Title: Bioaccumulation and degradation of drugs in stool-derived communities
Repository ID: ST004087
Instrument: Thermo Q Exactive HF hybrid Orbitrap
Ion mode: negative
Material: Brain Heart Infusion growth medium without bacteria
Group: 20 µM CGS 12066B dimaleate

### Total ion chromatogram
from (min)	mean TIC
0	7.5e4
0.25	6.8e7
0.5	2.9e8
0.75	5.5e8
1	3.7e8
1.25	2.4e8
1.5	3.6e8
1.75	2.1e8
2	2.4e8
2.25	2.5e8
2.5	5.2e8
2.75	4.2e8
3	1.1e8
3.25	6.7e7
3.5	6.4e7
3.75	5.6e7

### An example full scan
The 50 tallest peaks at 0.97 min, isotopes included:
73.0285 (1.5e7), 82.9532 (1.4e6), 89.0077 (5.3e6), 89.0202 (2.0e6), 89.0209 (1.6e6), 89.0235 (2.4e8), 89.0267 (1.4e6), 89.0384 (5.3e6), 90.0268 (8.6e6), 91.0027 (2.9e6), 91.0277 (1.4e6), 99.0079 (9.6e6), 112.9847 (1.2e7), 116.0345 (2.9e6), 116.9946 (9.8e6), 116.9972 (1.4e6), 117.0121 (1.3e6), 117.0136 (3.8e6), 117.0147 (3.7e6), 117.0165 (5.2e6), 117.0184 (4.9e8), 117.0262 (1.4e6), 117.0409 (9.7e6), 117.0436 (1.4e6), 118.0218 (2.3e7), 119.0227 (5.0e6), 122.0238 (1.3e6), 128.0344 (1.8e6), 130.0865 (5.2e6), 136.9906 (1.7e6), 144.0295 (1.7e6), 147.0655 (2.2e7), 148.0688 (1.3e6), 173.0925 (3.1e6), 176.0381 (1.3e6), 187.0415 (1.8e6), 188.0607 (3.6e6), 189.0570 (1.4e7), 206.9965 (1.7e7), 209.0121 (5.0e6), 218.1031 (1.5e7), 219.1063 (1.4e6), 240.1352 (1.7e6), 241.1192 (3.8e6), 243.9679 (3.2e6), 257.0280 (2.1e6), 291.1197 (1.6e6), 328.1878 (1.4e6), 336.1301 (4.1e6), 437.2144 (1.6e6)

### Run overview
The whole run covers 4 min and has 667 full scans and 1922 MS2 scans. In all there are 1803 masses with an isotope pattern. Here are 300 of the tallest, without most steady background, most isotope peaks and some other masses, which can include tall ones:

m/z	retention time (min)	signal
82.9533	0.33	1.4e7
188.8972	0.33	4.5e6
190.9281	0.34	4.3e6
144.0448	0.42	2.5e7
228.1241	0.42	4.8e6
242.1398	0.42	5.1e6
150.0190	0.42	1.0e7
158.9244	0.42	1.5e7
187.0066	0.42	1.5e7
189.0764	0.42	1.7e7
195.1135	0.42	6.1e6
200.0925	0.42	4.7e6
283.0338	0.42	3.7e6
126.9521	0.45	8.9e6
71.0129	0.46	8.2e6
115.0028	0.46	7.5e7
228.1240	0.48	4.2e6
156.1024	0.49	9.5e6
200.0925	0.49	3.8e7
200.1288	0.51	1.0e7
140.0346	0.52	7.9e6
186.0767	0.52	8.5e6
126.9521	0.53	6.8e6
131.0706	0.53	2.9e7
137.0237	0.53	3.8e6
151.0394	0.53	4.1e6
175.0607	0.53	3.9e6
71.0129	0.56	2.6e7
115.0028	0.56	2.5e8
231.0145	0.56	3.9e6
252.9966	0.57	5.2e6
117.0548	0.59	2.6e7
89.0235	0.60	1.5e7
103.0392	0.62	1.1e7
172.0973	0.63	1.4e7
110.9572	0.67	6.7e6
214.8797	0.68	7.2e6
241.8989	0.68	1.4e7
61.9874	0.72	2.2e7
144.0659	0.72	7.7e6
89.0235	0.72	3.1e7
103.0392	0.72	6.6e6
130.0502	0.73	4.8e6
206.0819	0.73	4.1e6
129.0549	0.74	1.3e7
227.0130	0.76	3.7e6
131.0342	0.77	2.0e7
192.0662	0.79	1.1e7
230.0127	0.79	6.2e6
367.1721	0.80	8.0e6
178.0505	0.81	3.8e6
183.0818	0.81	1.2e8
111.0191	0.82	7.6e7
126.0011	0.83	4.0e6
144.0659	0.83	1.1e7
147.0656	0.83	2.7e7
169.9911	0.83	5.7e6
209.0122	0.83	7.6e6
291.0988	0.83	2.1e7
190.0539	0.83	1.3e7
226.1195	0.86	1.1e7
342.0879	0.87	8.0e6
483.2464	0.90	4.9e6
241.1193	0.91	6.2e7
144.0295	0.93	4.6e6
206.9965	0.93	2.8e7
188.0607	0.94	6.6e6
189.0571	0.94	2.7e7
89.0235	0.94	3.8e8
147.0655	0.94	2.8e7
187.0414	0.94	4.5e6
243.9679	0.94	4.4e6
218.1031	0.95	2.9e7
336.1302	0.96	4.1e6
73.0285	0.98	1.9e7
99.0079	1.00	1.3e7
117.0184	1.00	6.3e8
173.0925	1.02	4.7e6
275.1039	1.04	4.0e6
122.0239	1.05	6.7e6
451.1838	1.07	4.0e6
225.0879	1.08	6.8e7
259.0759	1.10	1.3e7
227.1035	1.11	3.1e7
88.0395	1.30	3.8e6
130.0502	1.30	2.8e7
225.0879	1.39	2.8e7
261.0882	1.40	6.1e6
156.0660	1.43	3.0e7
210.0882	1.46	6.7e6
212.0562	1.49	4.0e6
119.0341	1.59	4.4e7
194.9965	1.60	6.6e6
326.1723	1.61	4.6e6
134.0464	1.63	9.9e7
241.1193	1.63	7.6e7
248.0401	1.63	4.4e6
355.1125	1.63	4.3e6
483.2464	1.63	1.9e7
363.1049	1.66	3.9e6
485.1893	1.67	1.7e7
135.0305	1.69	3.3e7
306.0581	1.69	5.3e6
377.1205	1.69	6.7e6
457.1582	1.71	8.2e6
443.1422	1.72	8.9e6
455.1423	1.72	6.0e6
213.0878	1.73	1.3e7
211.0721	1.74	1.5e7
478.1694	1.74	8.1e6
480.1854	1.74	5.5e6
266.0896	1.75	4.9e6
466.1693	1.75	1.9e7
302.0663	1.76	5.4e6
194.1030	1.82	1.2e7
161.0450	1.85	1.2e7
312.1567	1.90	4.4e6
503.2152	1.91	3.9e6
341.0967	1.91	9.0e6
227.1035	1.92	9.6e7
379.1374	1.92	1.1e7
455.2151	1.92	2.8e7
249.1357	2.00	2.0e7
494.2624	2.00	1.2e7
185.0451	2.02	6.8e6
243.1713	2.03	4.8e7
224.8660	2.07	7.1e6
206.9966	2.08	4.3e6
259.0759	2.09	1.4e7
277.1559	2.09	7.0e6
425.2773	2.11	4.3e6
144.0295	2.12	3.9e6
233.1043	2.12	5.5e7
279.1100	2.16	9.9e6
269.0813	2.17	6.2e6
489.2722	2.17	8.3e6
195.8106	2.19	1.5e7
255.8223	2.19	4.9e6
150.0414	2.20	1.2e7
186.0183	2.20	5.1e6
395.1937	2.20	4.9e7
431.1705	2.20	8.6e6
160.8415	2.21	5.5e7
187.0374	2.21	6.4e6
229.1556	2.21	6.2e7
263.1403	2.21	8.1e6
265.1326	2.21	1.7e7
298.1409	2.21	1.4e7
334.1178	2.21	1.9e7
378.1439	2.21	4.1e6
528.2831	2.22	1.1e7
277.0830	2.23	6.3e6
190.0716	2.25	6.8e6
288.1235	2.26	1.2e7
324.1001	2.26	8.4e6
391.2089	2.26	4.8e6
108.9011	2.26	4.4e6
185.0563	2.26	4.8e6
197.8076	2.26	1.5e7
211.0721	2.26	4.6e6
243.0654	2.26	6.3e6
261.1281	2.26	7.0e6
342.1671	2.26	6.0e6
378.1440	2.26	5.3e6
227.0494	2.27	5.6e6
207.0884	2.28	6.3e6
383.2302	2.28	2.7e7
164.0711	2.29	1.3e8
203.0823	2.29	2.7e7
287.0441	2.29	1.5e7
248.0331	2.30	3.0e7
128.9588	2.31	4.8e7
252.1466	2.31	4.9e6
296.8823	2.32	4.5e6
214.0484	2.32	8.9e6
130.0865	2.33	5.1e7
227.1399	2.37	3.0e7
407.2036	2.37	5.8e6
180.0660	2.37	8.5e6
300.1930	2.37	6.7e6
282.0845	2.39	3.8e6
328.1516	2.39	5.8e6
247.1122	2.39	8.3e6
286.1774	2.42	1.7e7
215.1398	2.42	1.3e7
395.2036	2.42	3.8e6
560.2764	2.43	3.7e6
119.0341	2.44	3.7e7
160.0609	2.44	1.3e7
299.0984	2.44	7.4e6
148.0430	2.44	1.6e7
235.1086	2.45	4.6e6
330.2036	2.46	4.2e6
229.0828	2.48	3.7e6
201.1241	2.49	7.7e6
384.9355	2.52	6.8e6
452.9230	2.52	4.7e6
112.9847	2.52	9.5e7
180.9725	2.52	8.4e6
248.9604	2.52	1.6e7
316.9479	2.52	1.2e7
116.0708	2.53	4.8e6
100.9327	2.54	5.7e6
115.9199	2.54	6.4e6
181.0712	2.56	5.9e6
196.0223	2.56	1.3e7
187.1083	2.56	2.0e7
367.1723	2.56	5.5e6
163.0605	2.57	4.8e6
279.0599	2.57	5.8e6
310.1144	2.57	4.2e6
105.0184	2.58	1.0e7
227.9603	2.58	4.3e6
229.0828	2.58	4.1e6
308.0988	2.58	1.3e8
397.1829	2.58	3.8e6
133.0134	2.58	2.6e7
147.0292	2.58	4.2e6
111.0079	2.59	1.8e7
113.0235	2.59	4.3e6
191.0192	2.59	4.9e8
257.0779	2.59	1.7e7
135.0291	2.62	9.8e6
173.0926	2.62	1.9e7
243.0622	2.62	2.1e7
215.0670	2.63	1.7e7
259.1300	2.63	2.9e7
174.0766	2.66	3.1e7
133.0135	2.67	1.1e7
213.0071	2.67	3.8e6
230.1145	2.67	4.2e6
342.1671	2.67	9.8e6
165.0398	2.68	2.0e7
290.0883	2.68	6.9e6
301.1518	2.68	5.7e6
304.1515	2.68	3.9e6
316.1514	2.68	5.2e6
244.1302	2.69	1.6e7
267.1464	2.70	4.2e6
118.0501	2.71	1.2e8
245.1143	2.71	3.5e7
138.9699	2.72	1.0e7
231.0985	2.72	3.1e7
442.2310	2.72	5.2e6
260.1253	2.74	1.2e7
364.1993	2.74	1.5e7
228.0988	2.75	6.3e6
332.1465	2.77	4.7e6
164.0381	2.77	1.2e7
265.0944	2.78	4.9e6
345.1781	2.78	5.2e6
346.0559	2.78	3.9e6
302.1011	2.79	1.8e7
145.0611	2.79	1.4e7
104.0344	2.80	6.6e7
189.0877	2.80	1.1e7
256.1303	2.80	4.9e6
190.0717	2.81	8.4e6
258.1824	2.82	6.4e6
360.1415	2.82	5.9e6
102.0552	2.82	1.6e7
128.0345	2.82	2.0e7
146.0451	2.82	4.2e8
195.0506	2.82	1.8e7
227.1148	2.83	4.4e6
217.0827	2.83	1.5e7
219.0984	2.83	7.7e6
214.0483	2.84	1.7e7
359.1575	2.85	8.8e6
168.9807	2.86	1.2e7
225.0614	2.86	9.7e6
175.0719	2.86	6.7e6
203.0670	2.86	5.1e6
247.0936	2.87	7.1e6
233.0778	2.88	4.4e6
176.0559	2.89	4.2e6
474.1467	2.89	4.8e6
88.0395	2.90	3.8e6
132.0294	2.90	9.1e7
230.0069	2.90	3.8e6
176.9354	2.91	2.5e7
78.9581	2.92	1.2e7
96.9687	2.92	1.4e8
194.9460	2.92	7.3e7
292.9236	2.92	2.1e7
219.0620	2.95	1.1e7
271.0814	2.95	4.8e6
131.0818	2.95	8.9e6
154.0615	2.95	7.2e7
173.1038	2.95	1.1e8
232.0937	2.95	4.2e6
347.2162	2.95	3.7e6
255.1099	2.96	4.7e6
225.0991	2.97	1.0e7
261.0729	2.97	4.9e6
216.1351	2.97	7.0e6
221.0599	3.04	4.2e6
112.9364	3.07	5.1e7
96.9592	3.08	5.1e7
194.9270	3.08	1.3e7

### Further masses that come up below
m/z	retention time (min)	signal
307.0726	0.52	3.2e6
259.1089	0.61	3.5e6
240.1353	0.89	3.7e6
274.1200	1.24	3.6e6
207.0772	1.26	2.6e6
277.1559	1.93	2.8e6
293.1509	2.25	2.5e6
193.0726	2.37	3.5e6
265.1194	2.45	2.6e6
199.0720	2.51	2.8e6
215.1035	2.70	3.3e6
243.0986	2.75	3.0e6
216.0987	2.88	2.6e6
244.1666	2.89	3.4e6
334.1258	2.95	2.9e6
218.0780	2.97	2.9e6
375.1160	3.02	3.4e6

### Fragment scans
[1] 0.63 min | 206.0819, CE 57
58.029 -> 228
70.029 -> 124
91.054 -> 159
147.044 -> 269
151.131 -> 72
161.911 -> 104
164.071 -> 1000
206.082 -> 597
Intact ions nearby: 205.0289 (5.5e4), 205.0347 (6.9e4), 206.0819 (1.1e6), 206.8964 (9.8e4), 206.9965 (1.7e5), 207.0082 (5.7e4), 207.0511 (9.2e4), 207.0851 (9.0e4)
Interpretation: Neutral formula C11H13NO3 ([M-H]-); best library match N-acetylphenylalanine, SMILES O=C(O)C(Cc1ccccc1)NC(C)=O.
Peak formulas, by exact mass: m/z 58.029 C2H4NO-; m/z 70.029 C3H4NO-; m/z 91.054 C7H7- from *Cc1ccccc1; m/z 147.044 C9H7O2- from *C(Cc1ccccc1)C(=O)O; m/z 164.071 C9H10NO2-; m/z 206.082 precursor

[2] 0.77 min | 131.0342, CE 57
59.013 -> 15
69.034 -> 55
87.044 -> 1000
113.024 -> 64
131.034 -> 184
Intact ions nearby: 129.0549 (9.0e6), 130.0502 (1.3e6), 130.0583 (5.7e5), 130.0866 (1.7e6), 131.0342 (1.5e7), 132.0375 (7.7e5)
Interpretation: Tentatively Glutaric acid, O=C(O)CCCC(=O)O (C5H8O4, [M-H]-). Estimated probability 0.65.
Chance of each structure for C5H8O4 [M-H]-: 0.65 Glutaric acid, O=C(O)CCCC(=O)O; 0.04 Methylsuccinic acid, CC(CC(=O)O)C(=O)O; 0.03 2-hydroxy-2-methyl-3-oxobutanoic acid, CC(=O)C(C)(O)C(=O)O; 0.28 not listed
Peak formulas, by exact mass: m/z 69.034 C4H5O-; m/z 87.044 C4H7O2-; m/z 113.024 C5H5O3-; m/z 131.034 precursor

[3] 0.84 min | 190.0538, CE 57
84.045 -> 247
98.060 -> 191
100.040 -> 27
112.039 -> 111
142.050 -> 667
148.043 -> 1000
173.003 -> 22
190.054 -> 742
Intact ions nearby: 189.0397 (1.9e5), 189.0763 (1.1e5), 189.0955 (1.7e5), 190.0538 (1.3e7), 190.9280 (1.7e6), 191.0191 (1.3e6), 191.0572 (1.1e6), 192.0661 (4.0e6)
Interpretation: Neutral formula C7H13NO3S ([M-H]-); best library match N-acetyl-dl-methionine, SMILES CSCCC(N=C(C)O)C(=O)O.
Peak formulas, by exact mass: m/z 84.045 C4H6NO-; m/z 98.060 C5H8NO-; m/z 100.040 C4H6NO2-; m/z 112.039 C5H6NO2-; m/z 142.050 C6H8NO3-; m/z 148.043 C5H10NO2S-; m/z 190.054 precursor

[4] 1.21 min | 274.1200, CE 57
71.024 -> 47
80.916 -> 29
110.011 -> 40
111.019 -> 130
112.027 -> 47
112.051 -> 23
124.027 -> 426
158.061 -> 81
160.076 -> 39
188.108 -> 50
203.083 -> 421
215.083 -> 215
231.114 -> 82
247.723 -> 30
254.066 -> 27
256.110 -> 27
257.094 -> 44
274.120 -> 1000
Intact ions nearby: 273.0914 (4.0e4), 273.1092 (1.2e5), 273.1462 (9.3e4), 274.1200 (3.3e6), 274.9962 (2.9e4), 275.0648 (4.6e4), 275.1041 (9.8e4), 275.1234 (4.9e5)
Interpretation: [M-H]- of C14H17N3O3; probably Cyclo(S-Phe-S-Gln), NC(=O)CCC1NC(=O)C(Cc2ccccc2)NC1=O or a near isomer. Estimated probability 0.71.
Peak formulas, by exact mass: m/z 71.024 C2H3N2O-; m/z 111.019 C4H3N2O2-; m/z 112.051 C4H6N3O-; m/z 158.061 C10H8NO-; m/z 160.076 C10H10NO-; m/z 188.108 C12H14NO-; m/z 203.083 C11H11N2O2-; m/z 215.083 C12H11N2O2-; m/z 231.114 C13H15N2O2-; m/z 256.110 C14H14N3O2-; m/z 274.120 precursor

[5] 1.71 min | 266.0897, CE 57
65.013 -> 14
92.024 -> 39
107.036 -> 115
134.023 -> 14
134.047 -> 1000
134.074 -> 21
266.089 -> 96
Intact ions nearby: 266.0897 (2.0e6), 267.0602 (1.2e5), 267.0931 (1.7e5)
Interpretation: [M-H]- of C10H13N5O4, probably Adenosine, Nc1ncnc2c1ncn2C1OC(CO)C(O)C1O. Estimated probability 0.78.
Chance of each structure for C10H13N5O4 [M-H]-: 0.78 Adenosine, Nc1ncnc2c1ncn2C1OC(CO)C(O)C1O; 0.22 not listed
Peak formulas, by exact mass: m/z 134.047 C5H4N5- deprotonated adenine; m/z 266.089 precursor

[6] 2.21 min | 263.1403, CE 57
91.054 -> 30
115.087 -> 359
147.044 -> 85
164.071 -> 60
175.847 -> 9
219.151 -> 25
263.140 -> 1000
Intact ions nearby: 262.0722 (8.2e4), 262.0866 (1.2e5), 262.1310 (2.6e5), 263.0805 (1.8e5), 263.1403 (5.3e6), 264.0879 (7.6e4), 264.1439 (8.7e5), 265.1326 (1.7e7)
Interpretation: Level 2: Valylphenylalanine | C14H20N2O3 | [M-H]- | CC(C)C(N)C(=O)NC(Cc1ccccc1)C(=O)O A positional isomer or stereoisomer could give the same spectrum.
Peak formulas, by exact mass: m/z 91.054 C7H7- from *Cc1ccccc1; m/z 115.087 C5H11N2O- from *NC(=O)C(N)C(C)C; m/z 147.044 C9H7O2- from *C(Cc1ccccc1)C(=O)O; m/z 164.071 C9H10NO2- from *NC(Cc1ccccc1)C(=O)O; m/z 219.151 C13H19N2O-; m/z 263.140 precursor

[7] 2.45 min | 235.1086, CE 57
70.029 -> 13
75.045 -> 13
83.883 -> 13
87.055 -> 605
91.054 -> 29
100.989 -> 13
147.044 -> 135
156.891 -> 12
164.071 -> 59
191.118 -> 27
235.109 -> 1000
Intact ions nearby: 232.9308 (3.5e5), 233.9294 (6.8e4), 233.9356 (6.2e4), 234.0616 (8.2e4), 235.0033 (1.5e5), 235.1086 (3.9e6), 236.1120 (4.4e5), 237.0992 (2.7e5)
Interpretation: Putatively Ala-phe (C12H16N2O3, [M-H]-): CC(N)C(=O)NC(Cc1ccccc1)C(=O)O.
Peak formulas, by exact mass: m/z 87.055 C3H7N2O-; m/z 91.054 C7H7- from *Cc1ccccc1; m/z 147.044 C9H7O2- from *C(Cc1ccccc1)C(=O)O; m/z 164.071 C9H10NO2- from *NC(Cc1ccccc1)C(=O)O; m/z 191.118 C11H15N2O-; m/z 235.109 precursor

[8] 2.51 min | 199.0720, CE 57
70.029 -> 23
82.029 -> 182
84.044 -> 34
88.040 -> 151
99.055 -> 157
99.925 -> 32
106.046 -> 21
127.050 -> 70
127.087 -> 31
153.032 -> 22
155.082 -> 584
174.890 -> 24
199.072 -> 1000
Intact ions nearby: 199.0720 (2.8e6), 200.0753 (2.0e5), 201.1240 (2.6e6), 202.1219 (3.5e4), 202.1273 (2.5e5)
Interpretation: [M-H]- of C8H12N2O4; probably 2-[[(2S)-5-oxopyrrolidine-2-carbonyl]amino]propanoic acid, CC(NC(=O)C1CCC(=O)N1)C(=O)O or a near isomer. Estimated probability 0.73.
Peak formulas, by exact mass: m/z 82.029 C4H4NO-; m/z 84.044 C4H6NO-; m/z 88.040 C3H6NO2-; m/z 99.055 C4H7N2O-; m/z 127.050 C5H7N2O2-; m/z 127.087 C6H11N2O-; m/z 155.082 C7H11N2O2-; m/z 199.072 precursor

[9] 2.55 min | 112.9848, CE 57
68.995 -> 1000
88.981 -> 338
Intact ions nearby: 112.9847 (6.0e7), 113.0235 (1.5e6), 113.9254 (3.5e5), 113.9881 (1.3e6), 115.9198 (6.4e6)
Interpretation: [M-H]- of C2HF3O2, probably Trifluoroacetic acid, O=C(O)C(F)(F)F. This scan alone may not settle the call. Estimated probability 0.77.
Chance of each structure for C2HF3O2 [M-H]-: 0.77 Trifluoroacetic acid, O=C(O)C(F)(F)F; 0.23 not listed
Peak formulas, by exact mass: m/z 68.995 CF3-

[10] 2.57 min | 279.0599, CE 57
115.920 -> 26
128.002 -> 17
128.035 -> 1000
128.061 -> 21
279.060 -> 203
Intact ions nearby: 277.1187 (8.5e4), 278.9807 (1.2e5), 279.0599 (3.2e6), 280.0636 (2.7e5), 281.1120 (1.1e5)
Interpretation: Tentatively PyroGlu-Glu, O=C(O)CCC(NC(=O)C1CCC(=O)N1)C(=O)O or a related isomer (C10H14N2O6, [M+Na-2H]-). Another ion of the same compound would help confirm this. Estimated probability 0.65.
Peak formulas, by exact mass: m/z 128.035 C5H6NO3-; m/z 279.060 precursor

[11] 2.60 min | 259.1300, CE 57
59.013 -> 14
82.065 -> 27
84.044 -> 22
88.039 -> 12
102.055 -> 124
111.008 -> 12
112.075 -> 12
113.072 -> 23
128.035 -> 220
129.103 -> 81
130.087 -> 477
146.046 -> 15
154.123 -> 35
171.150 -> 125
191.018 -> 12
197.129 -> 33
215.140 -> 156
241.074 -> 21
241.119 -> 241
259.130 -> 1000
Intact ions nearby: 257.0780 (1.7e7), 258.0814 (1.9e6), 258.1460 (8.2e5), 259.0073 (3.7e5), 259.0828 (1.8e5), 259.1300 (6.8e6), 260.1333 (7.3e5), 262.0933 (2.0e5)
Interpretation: Tentatively Leu-Glu, CC(C)CC(N)C(=O)NC(CCC(=O)O)C(=O)O or a related isomer (C11H20N2O5, [M-H]-). Estimated probability 0.69. Likely class: Carboxylic acids and derivatives.
Chance of each structure for C11H20N2O5 [M-H]-: 0.10 Leu-Glu, CC(C)CC(N)C(=O)NC(CCC(=O)O)C(=O)O; 0.07 Isoleucylglutamate, CCC(C)C(N)C(=O)NC(CCC(=O)O)C(=O)O; 0.83 not listed
Peak formulas, by exact mass: m/z 82.065 C5H8N-; m/z 84.044 C4H6NO-; m/z 102.055 C4H8NO2-; m/z 113.072 C5H9N2O-; m/z 128.035 C5H6NO3-; m/z 129.103 C6H13N2O-; m/z 130.087 C6H12NO2-; m/z 154.123 C9H16NO-; m/z 171.150 C9H19N2O-; m/z 197.129 C10H17N2O2-; m/z 215.140 C10H19N2O3-; m/z 241.119 C11H17N2O4-; m/z 259.130 precursor

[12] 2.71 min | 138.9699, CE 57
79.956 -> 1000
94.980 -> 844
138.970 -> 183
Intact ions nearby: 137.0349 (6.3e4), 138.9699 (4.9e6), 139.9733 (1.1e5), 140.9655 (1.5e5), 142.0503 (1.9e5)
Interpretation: [M-H]- of C2H4O5S, probably Sulfoacetic acid, O=C(O)CS(=O)(=O)O. Estimated probability 0.80.
Chance of each structure for C2H4O5S [M-H]-: 0.80 Sulfoacetic acid, O=C(O)CS(=O)(=O)O; 0.20 not listed
Peak formulas, by exact mass: m/z 94.980 CH3O3S-; m/z 138.970 precursor

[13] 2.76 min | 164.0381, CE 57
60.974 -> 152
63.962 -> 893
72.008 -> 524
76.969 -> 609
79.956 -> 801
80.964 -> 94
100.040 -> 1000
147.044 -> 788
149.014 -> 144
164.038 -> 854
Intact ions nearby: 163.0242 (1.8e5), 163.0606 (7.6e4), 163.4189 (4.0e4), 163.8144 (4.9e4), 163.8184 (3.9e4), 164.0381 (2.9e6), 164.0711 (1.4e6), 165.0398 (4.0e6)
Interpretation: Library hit: Methionine sulfoxide; C5H11NO3S; [M-H]-; CS(=O)CCC(N)C(=O)O.
Peak formulas, by exact mass: m/z 60.974 CHOS-; m/z 72.008 C2H2NO2-; m/z 76.969 CHO2S-; m/z 80.964 HO3S-; m/z 100.040 C4H6NO2- from *CCC(N)C(=O)O; m/z 164.038 precursor

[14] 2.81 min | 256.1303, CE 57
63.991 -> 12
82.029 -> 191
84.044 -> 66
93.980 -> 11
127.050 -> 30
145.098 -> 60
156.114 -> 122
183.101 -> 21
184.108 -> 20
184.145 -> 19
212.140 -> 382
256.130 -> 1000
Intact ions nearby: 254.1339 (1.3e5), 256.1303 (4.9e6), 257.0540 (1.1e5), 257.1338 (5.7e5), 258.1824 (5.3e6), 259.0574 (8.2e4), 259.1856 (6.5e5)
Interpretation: [M-H]- of C11H19N3O4; probably PyroGlu-Lys, NCCCCC(NC(=O)C1CCC(=O)N1)C(=O)O or a near isomer. Estimated probability 0.70.
Peak formulas, by exact mass: m/z 82.029 C4H4NO-; m/z 84.044 C4H6NO-; m/z 127.050 C5H7N2O2-; m/z 145.098 C6H13N2O2-; m/z 156.114 C7H14N3O-; m/z 183.101 C10H15O3-; m/z 184.108 C8H14N3O2-; m/z 184.145 C9H18N3O-; m/z 212.140 C10H18N3O2-; m/z 256.130 precursor

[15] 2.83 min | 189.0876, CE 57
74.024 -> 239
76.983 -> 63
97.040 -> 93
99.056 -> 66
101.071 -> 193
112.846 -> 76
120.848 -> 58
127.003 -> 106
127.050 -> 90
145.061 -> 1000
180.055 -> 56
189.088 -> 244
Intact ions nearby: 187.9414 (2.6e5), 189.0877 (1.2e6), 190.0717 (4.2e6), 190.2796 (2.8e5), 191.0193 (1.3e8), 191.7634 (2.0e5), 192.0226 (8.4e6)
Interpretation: Tentatively alanyl-threonine, CC(N)C(=O)NC(C(=O)O)C(C)O or a related isomer (C7H14N2O4, [M-H]-). Estimated probability 0.65. Likely class: Carboxylic acids and derivatives.
Peak formulas, by exact mass: m/z 74.024 C2H4NO2-; m/z 97.040 C4H5N2O-; m/z 99.056 C4H7N2O-; m/z 101.071 C4H9N2O-; m/z 127.050 C5H7N2O2-; m/z 145.061 C5H9N2O3-; m/z 189.088 precursor

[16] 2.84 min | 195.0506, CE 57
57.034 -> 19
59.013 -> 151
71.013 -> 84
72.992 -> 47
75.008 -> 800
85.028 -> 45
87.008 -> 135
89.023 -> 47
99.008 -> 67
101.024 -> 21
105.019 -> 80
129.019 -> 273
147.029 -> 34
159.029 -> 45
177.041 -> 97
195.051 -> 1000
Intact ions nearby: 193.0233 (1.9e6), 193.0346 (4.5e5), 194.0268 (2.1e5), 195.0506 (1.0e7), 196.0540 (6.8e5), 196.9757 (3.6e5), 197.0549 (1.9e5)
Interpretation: C6H12O7, [M-H]-: Gluconic acid or an isomer (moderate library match). O=C(O)C(O)C(O)C(O)C(O)CO.
Peak formulas, by exact mass: m/z 57.034 C3H5O-; m/z 59.013 C2H3O2-; m/z 71.013 C3H3O2-; m/z 72.992 C2HO3-; m/z 75.008 C2H3O3-; m/z 85.028 C4H5O2-; m/z 87.008 C3H3O3-; m/z 89.023 C3H5O3-; m/z 99.008 C4H3O3-; m/z 129.019 C5H5O4-; m/z 159.029 C6H7O5-; m/z 177.041 C6H9O6-; m/z 195.051 precursor

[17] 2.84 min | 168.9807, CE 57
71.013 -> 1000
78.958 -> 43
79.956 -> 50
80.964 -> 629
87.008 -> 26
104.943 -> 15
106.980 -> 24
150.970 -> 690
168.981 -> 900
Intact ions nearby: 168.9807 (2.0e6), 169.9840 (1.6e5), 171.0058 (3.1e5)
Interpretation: [M-H]- of C3H6O6S, probably 3-sulfolactic acid, O=C(O)C(O)CS(=O)(=O)O. Estimated probability 0.77.
Chance of each structure for C3H6O6S [M-H]-: 0.77 3-sulfolactic acid, O=C(O)C(O)CS(=O)(=O)O; 0.23 not listed
Peak formulas, by exact mass: m/z 71.013 C3H3O2-; m/z 80.964 HO3S-; m/z 150.970 C3H3O5S-; m/z 168.981 precursor

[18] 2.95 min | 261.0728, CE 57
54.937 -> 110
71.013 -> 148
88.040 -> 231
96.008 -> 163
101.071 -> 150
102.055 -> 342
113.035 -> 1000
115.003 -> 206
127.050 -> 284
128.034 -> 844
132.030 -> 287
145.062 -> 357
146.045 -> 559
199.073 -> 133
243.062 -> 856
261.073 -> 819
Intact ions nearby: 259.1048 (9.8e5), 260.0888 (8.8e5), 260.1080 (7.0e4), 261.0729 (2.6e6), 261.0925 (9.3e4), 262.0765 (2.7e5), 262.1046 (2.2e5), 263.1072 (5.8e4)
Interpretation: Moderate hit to Asp-Glu, NC(CC(=O)O)C(=O)NC(CCC(=O)O)C(=O)O; C9H14N2O7 as [M-H]-. The formula is firmer than the structure.
Peak formulas, by exact mass: m/z 96.008 C4H2NO2-; m/z 102.055 C4H8NO2-; m/z 113.035 C4H5N2O2-; m/z 128.034 C5H6NO3-; m/z 146.045 C5H8NO4-; m/z 199.073 C8H11N2O4-; m/z 243.062 C9H11N2O6-; m/z 261.073 precursor

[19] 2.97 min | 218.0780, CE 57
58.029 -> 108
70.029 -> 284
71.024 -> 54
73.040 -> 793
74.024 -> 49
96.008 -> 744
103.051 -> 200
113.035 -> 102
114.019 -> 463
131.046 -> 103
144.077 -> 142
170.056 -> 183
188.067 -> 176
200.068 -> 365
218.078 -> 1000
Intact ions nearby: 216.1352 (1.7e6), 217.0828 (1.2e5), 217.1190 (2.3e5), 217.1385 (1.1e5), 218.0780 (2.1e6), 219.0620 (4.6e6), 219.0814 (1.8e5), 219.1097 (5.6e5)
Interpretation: Tentatively Ser-Asn, NC(=O)CC(NC(=O)C(N)CO)C(=O)O or a related isomer (C7H13N3O5, [M-H]-). Estimated probability 0.70.
Peak formulas, by exact mass: m/z 58.029 C2H4NO-; m/z 70.029 C3H4NO-; m/z 71.024 C2H3N2O-; m/z 73.040 C2H5N2O-; m/z 74.024 C2H4NO2-; m/z 96.008 C4H2NO2-; m/z 103.051 C3H7N2O2-; m/z 113.035 C4H5N2O2-; m/z 114.019 C4H4NO3-; m/z 131.046 C4H7N2O3-; m/z 144.077 C5H10N3O2-; m/z 170.056 C6H8N3O3-; m/z 188.067 C6H10N3O4-; m/z 200.068 C7H10N3O4-; m/z 218.078 precursor

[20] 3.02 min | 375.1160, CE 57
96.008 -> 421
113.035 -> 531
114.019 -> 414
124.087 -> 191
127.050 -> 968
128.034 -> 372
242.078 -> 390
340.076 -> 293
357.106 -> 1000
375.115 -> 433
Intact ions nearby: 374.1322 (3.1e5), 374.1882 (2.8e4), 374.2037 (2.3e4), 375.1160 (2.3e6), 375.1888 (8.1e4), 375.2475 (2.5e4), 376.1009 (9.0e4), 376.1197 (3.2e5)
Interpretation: [M-H]- of C13H20N4O9; probably Asp-Glu-Asn, NC(=O)CC(NC(=O)C(CCC(=O)O)NC(=O)C(N)CC(=O)O)C(=O)O or a near isomer. Estimated probability 0.73. Likely class: Polypeptides.
Peak formulas, by exact mass: m/z 96.008 C4H2NO2-; m/z 113.035 C4H5N2O2-; m/z 114.019 C4H4NO3-; m/z 124.087 C6H10N3-; m/z 127.050 C5H7N2O2-; m/z 128.034 C5H6NO3-; m/z 340.076 C13H14N3O8-; m/z 357.106 C13H17N4O8-; m/z 375.115 precursor

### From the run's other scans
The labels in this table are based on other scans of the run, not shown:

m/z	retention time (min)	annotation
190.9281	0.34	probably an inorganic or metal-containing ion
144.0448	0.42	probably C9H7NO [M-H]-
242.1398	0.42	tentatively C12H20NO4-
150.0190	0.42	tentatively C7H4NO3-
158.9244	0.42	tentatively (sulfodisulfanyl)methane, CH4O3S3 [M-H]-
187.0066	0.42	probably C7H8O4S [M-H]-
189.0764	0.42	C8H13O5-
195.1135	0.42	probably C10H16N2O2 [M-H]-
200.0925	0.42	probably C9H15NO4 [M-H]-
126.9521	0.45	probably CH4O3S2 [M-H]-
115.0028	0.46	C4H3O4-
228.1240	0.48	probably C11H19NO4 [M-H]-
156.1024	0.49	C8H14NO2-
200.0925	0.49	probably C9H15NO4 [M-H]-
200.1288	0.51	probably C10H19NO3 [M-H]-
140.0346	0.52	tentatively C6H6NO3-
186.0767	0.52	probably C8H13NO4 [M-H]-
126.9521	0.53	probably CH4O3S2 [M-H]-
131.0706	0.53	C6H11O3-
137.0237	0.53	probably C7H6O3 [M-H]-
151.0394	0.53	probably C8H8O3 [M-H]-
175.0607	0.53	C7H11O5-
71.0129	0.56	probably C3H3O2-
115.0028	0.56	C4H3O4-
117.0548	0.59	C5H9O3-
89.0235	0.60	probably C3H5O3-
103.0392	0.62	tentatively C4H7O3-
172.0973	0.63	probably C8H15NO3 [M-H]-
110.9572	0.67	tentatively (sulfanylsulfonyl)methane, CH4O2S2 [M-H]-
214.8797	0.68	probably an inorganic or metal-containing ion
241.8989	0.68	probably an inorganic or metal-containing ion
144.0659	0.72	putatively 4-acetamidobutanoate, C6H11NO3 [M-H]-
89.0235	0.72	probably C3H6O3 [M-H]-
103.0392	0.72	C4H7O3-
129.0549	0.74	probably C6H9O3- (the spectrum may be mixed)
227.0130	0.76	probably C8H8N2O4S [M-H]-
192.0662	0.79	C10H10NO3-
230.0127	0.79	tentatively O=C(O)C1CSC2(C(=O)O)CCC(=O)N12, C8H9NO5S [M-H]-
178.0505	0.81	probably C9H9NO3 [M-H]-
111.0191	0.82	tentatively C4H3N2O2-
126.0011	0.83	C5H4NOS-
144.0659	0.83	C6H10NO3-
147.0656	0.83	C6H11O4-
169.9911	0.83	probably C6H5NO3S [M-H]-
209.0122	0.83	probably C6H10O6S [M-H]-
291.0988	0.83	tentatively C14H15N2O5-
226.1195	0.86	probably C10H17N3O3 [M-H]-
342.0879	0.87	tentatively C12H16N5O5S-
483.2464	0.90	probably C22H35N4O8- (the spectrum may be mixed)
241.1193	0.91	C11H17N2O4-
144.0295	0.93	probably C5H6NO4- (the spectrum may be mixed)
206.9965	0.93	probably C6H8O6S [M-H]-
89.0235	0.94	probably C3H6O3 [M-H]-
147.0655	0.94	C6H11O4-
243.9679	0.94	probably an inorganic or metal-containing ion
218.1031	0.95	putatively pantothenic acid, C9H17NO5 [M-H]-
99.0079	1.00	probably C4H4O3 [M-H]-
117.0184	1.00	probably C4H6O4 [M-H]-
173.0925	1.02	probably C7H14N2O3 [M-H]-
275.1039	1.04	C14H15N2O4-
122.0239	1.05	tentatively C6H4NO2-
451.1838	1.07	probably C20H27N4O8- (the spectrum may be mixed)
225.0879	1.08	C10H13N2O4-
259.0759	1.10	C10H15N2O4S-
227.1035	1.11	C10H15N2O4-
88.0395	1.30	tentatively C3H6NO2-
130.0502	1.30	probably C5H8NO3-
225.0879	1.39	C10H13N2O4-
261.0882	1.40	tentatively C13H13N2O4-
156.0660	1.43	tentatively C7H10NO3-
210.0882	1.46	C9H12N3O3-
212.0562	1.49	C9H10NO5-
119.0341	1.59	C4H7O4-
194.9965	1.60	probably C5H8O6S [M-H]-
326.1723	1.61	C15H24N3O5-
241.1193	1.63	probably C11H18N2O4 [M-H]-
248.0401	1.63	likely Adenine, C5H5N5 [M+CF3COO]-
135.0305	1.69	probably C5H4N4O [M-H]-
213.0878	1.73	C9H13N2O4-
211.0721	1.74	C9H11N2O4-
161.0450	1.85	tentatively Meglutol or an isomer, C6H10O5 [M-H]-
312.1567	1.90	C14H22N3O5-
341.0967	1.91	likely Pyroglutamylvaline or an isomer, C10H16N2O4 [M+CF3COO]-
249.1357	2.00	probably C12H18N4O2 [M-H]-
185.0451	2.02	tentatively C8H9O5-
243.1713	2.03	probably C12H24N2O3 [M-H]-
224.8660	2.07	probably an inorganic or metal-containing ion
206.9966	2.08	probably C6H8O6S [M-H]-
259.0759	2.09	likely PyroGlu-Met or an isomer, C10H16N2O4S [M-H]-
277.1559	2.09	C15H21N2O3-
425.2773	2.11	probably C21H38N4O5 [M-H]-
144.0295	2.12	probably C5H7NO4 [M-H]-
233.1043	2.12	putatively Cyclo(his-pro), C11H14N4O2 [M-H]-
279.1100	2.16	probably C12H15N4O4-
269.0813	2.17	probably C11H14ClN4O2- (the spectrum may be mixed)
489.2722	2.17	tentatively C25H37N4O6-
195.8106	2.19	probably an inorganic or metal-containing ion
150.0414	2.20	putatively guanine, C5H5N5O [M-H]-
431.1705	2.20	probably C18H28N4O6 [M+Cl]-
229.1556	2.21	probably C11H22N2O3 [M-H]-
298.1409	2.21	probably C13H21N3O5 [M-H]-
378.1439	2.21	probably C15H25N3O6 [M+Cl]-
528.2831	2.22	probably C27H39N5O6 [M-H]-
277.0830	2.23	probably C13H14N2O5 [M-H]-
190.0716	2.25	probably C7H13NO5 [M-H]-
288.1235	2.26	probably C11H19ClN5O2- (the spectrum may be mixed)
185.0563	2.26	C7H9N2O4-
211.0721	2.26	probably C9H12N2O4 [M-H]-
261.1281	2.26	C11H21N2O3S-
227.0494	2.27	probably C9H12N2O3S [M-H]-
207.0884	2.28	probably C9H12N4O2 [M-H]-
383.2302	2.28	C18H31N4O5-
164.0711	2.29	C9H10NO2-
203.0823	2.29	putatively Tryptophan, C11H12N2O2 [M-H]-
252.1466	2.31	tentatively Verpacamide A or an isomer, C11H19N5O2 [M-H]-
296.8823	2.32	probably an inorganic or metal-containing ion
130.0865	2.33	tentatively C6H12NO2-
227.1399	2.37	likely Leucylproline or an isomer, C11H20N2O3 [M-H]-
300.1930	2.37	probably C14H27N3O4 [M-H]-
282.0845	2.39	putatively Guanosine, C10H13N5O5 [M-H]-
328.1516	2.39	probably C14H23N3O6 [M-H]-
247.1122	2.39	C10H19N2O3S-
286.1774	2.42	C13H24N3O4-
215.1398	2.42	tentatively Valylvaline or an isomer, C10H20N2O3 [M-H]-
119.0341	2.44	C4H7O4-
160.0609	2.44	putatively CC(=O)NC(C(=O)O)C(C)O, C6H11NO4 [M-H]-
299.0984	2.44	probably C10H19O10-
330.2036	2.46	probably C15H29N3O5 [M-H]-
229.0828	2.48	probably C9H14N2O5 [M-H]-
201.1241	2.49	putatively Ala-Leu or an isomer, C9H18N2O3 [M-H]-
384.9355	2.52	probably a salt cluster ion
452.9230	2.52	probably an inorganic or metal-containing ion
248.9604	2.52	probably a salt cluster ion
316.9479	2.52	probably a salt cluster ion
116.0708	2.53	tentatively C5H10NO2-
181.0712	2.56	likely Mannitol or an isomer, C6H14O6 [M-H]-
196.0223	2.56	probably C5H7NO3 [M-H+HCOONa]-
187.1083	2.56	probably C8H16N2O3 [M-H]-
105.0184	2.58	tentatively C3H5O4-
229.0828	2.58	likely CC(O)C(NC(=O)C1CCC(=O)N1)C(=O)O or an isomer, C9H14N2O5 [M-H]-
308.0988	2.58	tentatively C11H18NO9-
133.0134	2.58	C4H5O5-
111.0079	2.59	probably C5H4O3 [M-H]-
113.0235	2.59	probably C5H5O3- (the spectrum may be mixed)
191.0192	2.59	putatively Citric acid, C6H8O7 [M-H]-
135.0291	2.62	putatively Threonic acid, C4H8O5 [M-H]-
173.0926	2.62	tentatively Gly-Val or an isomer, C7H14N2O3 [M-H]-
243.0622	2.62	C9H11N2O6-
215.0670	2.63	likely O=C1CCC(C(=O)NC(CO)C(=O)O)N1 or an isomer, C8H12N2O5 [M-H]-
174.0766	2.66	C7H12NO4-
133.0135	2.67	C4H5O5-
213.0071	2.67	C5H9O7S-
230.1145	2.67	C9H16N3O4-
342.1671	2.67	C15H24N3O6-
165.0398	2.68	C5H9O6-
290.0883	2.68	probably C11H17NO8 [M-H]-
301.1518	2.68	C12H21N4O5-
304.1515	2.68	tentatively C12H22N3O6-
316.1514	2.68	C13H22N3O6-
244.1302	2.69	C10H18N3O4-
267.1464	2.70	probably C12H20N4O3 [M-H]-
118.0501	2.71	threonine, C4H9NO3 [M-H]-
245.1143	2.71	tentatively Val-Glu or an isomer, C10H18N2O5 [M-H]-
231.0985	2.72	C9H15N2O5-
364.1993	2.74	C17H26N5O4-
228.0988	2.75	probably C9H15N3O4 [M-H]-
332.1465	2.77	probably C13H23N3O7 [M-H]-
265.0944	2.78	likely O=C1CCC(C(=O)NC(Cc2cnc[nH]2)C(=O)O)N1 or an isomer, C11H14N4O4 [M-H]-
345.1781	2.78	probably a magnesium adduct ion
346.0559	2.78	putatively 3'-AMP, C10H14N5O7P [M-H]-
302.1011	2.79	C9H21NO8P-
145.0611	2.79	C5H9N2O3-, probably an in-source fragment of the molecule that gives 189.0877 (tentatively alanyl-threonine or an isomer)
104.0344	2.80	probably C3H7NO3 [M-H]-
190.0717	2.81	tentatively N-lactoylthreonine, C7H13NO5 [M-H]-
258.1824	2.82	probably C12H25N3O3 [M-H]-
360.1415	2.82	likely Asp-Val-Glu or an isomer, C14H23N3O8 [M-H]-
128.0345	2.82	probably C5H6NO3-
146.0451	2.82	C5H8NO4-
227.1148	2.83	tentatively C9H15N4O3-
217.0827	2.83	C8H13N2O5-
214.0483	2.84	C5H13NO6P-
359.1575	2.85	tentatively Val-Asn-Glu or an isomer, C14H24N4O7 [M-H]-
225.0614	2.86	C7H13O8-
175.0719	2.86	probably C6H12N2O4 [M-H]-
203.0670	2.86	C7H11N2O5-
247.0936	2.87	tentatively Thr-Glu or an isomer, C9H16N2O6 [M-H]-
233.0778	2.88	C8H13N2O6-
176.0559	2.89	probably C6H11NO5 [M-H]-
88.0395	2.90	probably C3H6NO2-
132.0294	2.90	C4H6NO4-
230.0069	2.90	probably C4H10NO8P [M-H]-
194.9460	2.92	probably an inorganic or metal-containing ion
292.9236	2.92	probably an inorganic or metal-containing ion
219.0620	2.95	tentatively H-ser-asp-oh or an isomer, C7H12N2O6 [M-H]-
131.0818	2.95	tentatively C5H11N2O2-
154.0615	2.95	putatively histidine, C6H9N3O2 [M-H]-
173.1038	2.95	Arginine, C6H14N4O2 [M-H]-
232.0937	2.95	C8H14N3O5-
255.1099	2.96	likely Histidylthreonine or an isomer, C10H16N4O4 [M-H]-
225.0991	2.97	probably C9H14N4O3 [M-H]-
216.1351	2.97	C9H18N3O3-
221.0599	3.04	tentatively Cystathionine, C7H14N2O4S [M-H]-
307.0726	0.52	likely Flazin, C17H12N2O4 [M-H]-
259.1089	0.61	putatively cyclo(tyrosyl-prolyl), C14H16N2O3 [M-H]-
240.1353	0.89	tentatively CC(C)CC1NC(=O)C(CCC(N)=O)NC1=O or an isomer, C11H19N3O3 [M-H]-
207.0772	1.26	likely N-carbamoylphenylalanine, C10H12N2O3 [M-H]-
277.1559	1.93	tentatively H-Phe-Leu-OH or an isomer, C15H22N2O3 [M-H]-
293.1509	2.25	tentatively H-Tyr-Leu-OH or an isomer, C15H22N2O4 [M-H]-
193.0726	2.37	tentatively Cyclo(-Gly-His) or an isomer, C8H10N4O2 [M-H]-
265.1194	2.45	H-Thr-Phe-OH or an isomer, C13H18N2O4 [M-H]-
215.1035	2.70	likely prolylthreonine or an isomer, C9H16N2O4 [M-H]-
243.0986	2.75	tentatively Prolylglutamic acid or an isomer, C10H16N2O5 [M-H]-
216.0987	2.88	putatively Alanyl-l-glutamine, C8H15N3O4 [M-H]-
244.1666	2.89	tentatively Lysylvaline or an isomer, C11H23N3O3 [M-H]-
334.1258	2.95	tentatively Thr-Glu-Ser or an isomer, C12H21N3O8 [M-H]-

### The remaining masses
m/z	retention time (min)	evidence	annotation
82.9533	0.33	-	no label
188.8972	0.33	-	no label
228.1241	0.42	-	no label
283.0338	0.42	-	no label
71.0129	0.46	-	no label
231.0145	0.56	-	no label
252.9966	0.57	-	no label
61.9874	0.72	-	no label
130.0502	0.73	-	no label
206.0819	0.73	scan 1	putatively N-acetylphenylalanine, C11H13NO3 [M-H]-
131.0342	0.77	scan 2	tentatively Glutaric acid, C5H8O4 [M-H]-
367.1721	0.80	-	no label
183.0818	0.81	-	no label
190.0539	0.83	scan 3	putatively N-acetyl-dl-methionine, C7H13NO3S [M-H]-
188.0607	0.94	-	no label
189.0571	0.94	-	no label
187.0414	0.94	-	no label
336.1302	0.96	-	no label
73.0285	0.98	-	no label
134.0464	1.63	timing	probably [M-H]- of the molecule that gives 248.0401 (likely Adenine)
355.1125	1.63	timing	probably [M+CF3COO]- of the molecule that gives 241.1193 (C11H18N2O4)
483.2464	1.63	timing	probably [2M-H]- of the molecule that gives 241.1193 (C11H18N2O4)
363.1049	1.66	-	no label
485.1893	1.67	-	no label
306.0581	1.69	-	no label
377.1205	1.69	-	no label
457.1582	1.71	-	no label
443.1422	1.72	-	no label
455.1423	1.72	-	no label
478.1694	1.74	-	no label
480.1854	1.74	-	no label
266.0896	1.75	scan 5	likely Adenosine, C10H13N5O4 [M-H]-
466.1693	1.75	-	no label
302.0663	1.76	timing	probably [M+Cl]- of the molecule that gives 266.0896 (likely Adenosine)
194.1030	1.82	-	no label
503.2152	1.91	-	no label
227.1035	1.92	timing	probably [M-H]- of the molecule that gives 341.0967 (likely Pyroglutamylvaline or an isomer)
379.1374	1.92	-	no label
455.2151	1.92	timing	probably [2M-H]- of the molecule that gives 341.0967 (likely Pyroglutamylvaline or an isomer)
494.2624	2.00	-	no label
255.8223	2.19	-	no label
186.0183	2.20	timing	probably [M+Cl]- of the molecule that gives 150.0414 (putatively guanine)
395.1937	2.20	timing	probably [M-H]- of the molecule that gives 431.1705 (C18H28N4O6)
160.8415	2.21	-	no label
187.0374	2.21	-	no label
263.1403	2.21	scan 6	putatively Valylphenylalanine, C14H20N2O3 [M-H]-
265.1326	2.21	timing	probably [M+Cl]- of the molecule that gives 229.1556 (C11H22N2O3)
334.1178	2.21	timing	probably [M+Cl]- of the molecule that gives 298.1409 (C13H21N3O5)
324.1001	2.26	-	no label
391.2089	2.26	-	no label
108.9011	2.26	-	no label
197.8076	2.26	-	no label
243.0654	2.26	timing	probably [M+Cl]- of the molecule that gives 207.0884 (C9H12N4O2)
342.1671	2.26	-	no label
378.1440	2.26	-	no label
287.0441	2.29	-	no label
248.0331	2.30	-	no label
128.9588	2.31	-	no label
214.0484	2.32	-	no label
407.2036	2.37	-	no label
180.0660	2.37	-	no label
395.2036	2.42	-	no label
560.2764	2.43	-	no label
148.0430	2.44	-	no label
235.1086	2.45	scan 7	putatively Ala-phe, C12H16N2O3 [M-H]-
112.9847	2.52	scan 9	likely Trifluoroacetic acid, C2HF3O2 [M-H]-, usually a lab contaminant
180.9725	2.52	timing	probably [M-H+HCOONa]- of the molecule that gives 112.9847 (likely Trifluoroacetic acid), usually a lab contaminant
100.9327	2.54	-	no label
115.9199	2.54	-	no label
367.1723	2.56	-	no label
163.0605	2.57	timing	probably [M-H-H2O]- of the molecule that gives 181.0712 (likely Mannitol or an isomer)
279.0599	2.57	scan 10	tentatively PyroGlu-Glu or an isomer, C10H14N2O6 [M+Na-2H]-
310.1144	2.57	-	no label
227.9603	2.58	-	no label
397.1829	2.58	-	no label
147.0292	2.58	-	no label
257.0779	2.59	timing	probably [M-H]- of the molecule that gives 279.0599 (tentatively PyroGlu-Glu or an isomer)
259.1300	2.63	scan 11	tentatively Leu-Glu or an isomer, C11H20N2O5 [M-H]-
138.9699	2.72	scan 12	likely Sulfoacetic acid, C2H4O5S [M-H]-
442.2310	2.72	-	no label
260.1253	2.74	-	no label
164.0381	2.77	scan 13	putatively Methionine sulfoxide, C5H11NO3S [M-H]-
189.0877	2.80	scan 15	tentatively alanyl-threonine or an isomer, C7H14N2O4 [M-H]-
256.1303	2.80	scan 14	likely PyroGlu-Lys or an isomer, C11H19N3O4 [M-H]-
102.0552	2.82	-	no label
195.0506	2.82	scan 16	tentatively Gluconic acid or an isomer, C6H12O7 [M-H]-
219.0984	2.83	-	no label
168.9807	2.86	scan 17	likely 3-sulfolactic acid, C3H6O6S [M-H]-
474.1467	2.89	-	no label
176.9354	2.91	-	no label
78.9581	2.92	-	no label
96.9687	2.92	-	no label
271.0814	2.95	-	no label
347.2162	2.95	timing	probably [2M-H]- of the molecule that gives 173.1038 (Arginine)
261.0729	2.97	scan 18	tentatively Asp-Glu or an isomer, C9H14N2O7 [M-H]-
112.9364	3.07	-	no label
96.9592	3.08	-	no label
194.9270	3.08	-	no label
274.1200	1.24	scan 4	likely Cyclo(S-Phe-S-Gln) or an isomer, C14H17N3O3 [M-H]-
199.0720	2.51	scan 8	likely 2-[[(2S)-5-oxopyrrolidine-2-carbonyl]amino]propanoic acid or an isomer, C8H12N2O4 [M-H]-
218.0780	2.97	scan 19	tentatively Ser-Asn or an isomer, C7H13N3O5 [M-H]-
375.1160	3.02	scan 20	likely Asp-Glu-Asn or an isomer, C13H20N4O9 [M-H]-

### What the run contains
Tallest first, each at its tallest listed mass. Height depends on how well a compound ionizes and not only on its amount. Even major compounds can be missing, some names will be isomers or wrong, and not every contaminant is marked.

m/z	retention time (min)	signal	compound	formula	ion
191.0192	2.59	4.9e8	putatively Citric acid	C6H8O7	[M-H]-
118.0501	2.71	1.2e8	threonine	C4H9NO3	[M-H]-
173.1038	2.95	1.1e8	Arginine	C6H14N4O2	[M-H]-
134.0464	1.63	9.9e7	likely Adenine	C5H5N5	probably [M-H]-
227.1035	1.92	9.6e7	likely Pyroglutamylvaline or an isomer	C10H16N2O4	probably [M-H]-
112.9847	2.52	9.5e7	likely Trifluoroacetic acid, usually a lab contaminant	C2HF3O2	[M-H]-
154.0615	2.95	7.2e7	putatively histidine	C6H9N3O2	[M-H]-
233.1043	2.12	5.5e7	putatively Cyclo(his-pro)	C11H14N4O2	[M-H]-
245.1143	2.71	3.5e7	tentatively Val-Glu or an isomer	C10H18N2O5	[M-H]-
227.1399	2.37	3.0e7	likely Leucylproline or an isomer	C11H20N2O3	[M-H]-
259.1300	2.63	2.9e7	tentatively Leu-Glu or an isomer	C11H20N2O5	[M-H]-
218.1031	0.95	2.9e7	putatively pantothenic acid	C9H17NO5	[M-H]-
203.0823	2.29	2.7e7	putatively Tryptophan	C11H12N2O2	[M-H]-
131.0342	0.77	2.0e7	tentatively Glutaric acid	C5H8O4	[M-H]-
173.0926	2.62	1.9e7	tentatively Gly-Val or an isomer	C7H14N2O3	[M-H]-
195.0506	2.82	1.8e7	tentatively Gluconic acid or an isomer	C6H12O7	[M-H]-
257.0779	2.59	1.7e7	tentatively PyroGlu-Glu or an isomer	C10H14N2O6	probably [M-H]-
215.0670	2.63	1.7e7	likely O=C1CCC(C(=O)NC(CO)C(=O)O)N1 or an isomer	C8H12N2O5	[M-H]-
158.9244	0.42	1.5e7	tentatively (sulfodisulfanyl)methane	CH4O3S3	[M-H]-
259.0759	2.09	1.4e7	likely PyroGlu-Met or an isomer	C10H16N2O4S	[M-H]-
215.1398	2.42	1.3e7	tentatively Valylvaline or an isomer	C10H20N2O3	[M-H]-
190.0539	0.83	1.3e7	putatively N-acetyl-dl-methionine	C7H13NO3S	[M-H]-
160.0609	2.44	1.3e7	putatively CC(=O)NC(C(=O)O)C(C)O	C6H11NO4	[M-H]-
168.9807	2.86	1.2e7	likely 3-sulfolactic acid	C3H6O6S	[M-H]-
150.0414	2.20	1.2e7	putatively guanine	C5H5N5O	[M-H]-
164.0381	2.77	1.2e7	putatively Methionine sulfoxide	C5H11NO3S	[M-H]-
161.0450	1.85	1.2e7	tentatively Meglutol or an isomer	C6H10O5	[M-H]-
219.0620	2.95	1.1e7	tentatively H-ser-asp-oh or an isomer	C7H12N2O6	[M-H]-
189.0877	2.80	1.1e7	tentatively alanyl-threonine or an isomer	C7H14N2O4	[M-H]-
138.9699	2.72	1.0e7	likely Sulfoacetic acid	C2H4O5S	[M-H]-
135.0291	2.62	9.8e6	putatively Threonic acid	C4H8O5	[M-H]-
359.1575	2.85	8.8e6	tentatively Val-Asn-Glu or an isomer	C14H24N4O7	[M-H]-
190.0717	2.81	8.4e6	tentatively N-lactoylthreonine	C7H13NO5	[M-H]-
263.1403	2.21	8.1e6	putatively Valylphenylalanine	C14H20N2O3	[M-H]-
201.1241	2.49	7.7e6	putatively Ala-Leu or an isomer	C9H18N2O3	[M-H]-
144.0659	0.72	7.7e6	putatively 4-acetamidobutanoate	C6H11NO3	[M-H]-
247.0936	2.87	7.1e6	tentatively Thr-Glu or an isomer	C9H16N2O6	[M-H]-
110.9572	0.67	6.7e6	tentatively (sulfanylsulfonyl)methane	CH4O2S2	[M-H]-
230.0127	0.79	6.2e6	tentatively O=C(O)C1CSC2(C(=O)O)CCC(=O)N12	C8H9NO5S	[M-H]-
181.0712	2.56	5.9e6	likely Mannitol or an isomer	C6H14O6	[M-H]-
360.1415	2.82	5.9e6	likely Asp-Val-Glu or an isomer	C14H23N3O8	[M-H]-
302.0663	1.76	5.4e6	likely Adenosine	C10H13N5O4	probably [M+Cl]-
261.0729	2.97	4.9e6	tentatively Asp-Glu or an isomer	C9H14N2O7	[M-H]-
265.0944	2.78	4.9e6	likely O=C1CCC(C(=O)NC(Cc2cnc[nH]2)C(=O)O)N1 or an isomer	C11H14N4O4	[M-H]-
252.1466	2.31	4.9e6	tentatively Verpacamide A or an isomer	C11H19N5O2	[M-H]-
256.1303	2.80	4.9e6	likely PyroGlu-Lys or an isomer	C11H19N3O4	[M-H]-
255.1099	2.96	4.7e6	likely Histidylthreonine or an isomer	C10H16N4O4	[M-H]-
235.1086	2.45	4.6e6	putatively Ala-phe	C12H16N2O3	[M-H]-
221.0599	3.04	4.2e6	tentatively Cystathionine	C7H14N2O4S	[M-H]-
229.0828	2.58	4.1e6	likely CC(O)C(NC(=O)C1CCC(=O)N1)C(=O)O or an isomer	C9H14N2O5	[M-H]-
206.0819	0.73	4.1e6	putatively N-acetylphenylalanine	C11H13NO3	[M-H]-
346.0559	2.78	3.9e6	putatively 3'-AMP	C10H14N5O7P	[M-H]-
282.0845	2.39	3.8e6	putatively Guanosine	C10H13N5O5	[M-H]-
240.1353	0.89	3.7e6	tentatively CC(C)CC1NC(=O)C(CCC(N)=O)NC1=O or an isomer	C11H19N3O3	[M-H]-
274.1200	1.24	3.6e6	likely Cyclo(S-Phe-S-Gln) or an isomer	C14H17N3O3	[M-H]-
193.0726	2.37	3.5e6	tentatively Cyclo(-Gly-His) or an isomer	C8H10N4O2	[M-H]-
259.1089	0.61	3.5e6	putatively cyclo(tyrosyl-prolyl)	C14H16N2O3	[M-H]-
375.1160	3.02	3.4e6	likely Asp-Glu-Asn or an isomer	C13H20N4O9	[M-H]-
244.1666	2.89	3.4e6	tentatively Lysylvaline or an isomer	C11H23N3O3	[M-H]-
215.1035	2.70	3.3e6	likely prolylthreonine or an isomer	C9H16N2O4	[M-H]-
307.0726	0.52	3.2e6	likely Flazin	C17H12N2O4	[M-H]-
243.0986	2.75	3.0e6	tentatively Prolylglutamic acid or an isomer	C10H16N2O5	[M-H]-
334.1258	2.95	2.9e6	tentatively Thr-Glu-Ser or an isomer	C12H21N3O8	[M-H]-
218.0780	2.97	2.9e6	tentatively Ser-Asn or an isomer	C7H13N3O5	[M-H]-
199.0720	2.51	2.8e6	likely 2-[[(2S)-5-oxopyrrolidine-2-carbonyl]amino]propanoic acid or an isomer	C8H12N2O4	[M-H]-
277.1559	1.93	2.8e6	tentatively H-Phe-Leu-OH or an isomer	C15H22N2O3	[M-H]-
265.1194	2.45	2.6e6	H-Thr-Phe-OH or an isomer	C13H18N2O4	[M-H]-
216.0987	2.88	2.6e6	putatively Alanyl-l-glutamine	C8H15N3O4	[M-H]-
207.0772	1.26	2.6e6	likely N-carbamoylphenylalanine	C10H12N2O3	[M-H]-
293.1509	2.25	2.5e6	tentatively H-Tyr-Leu-OH or an isomer	C15H22N2O4	[M-H]-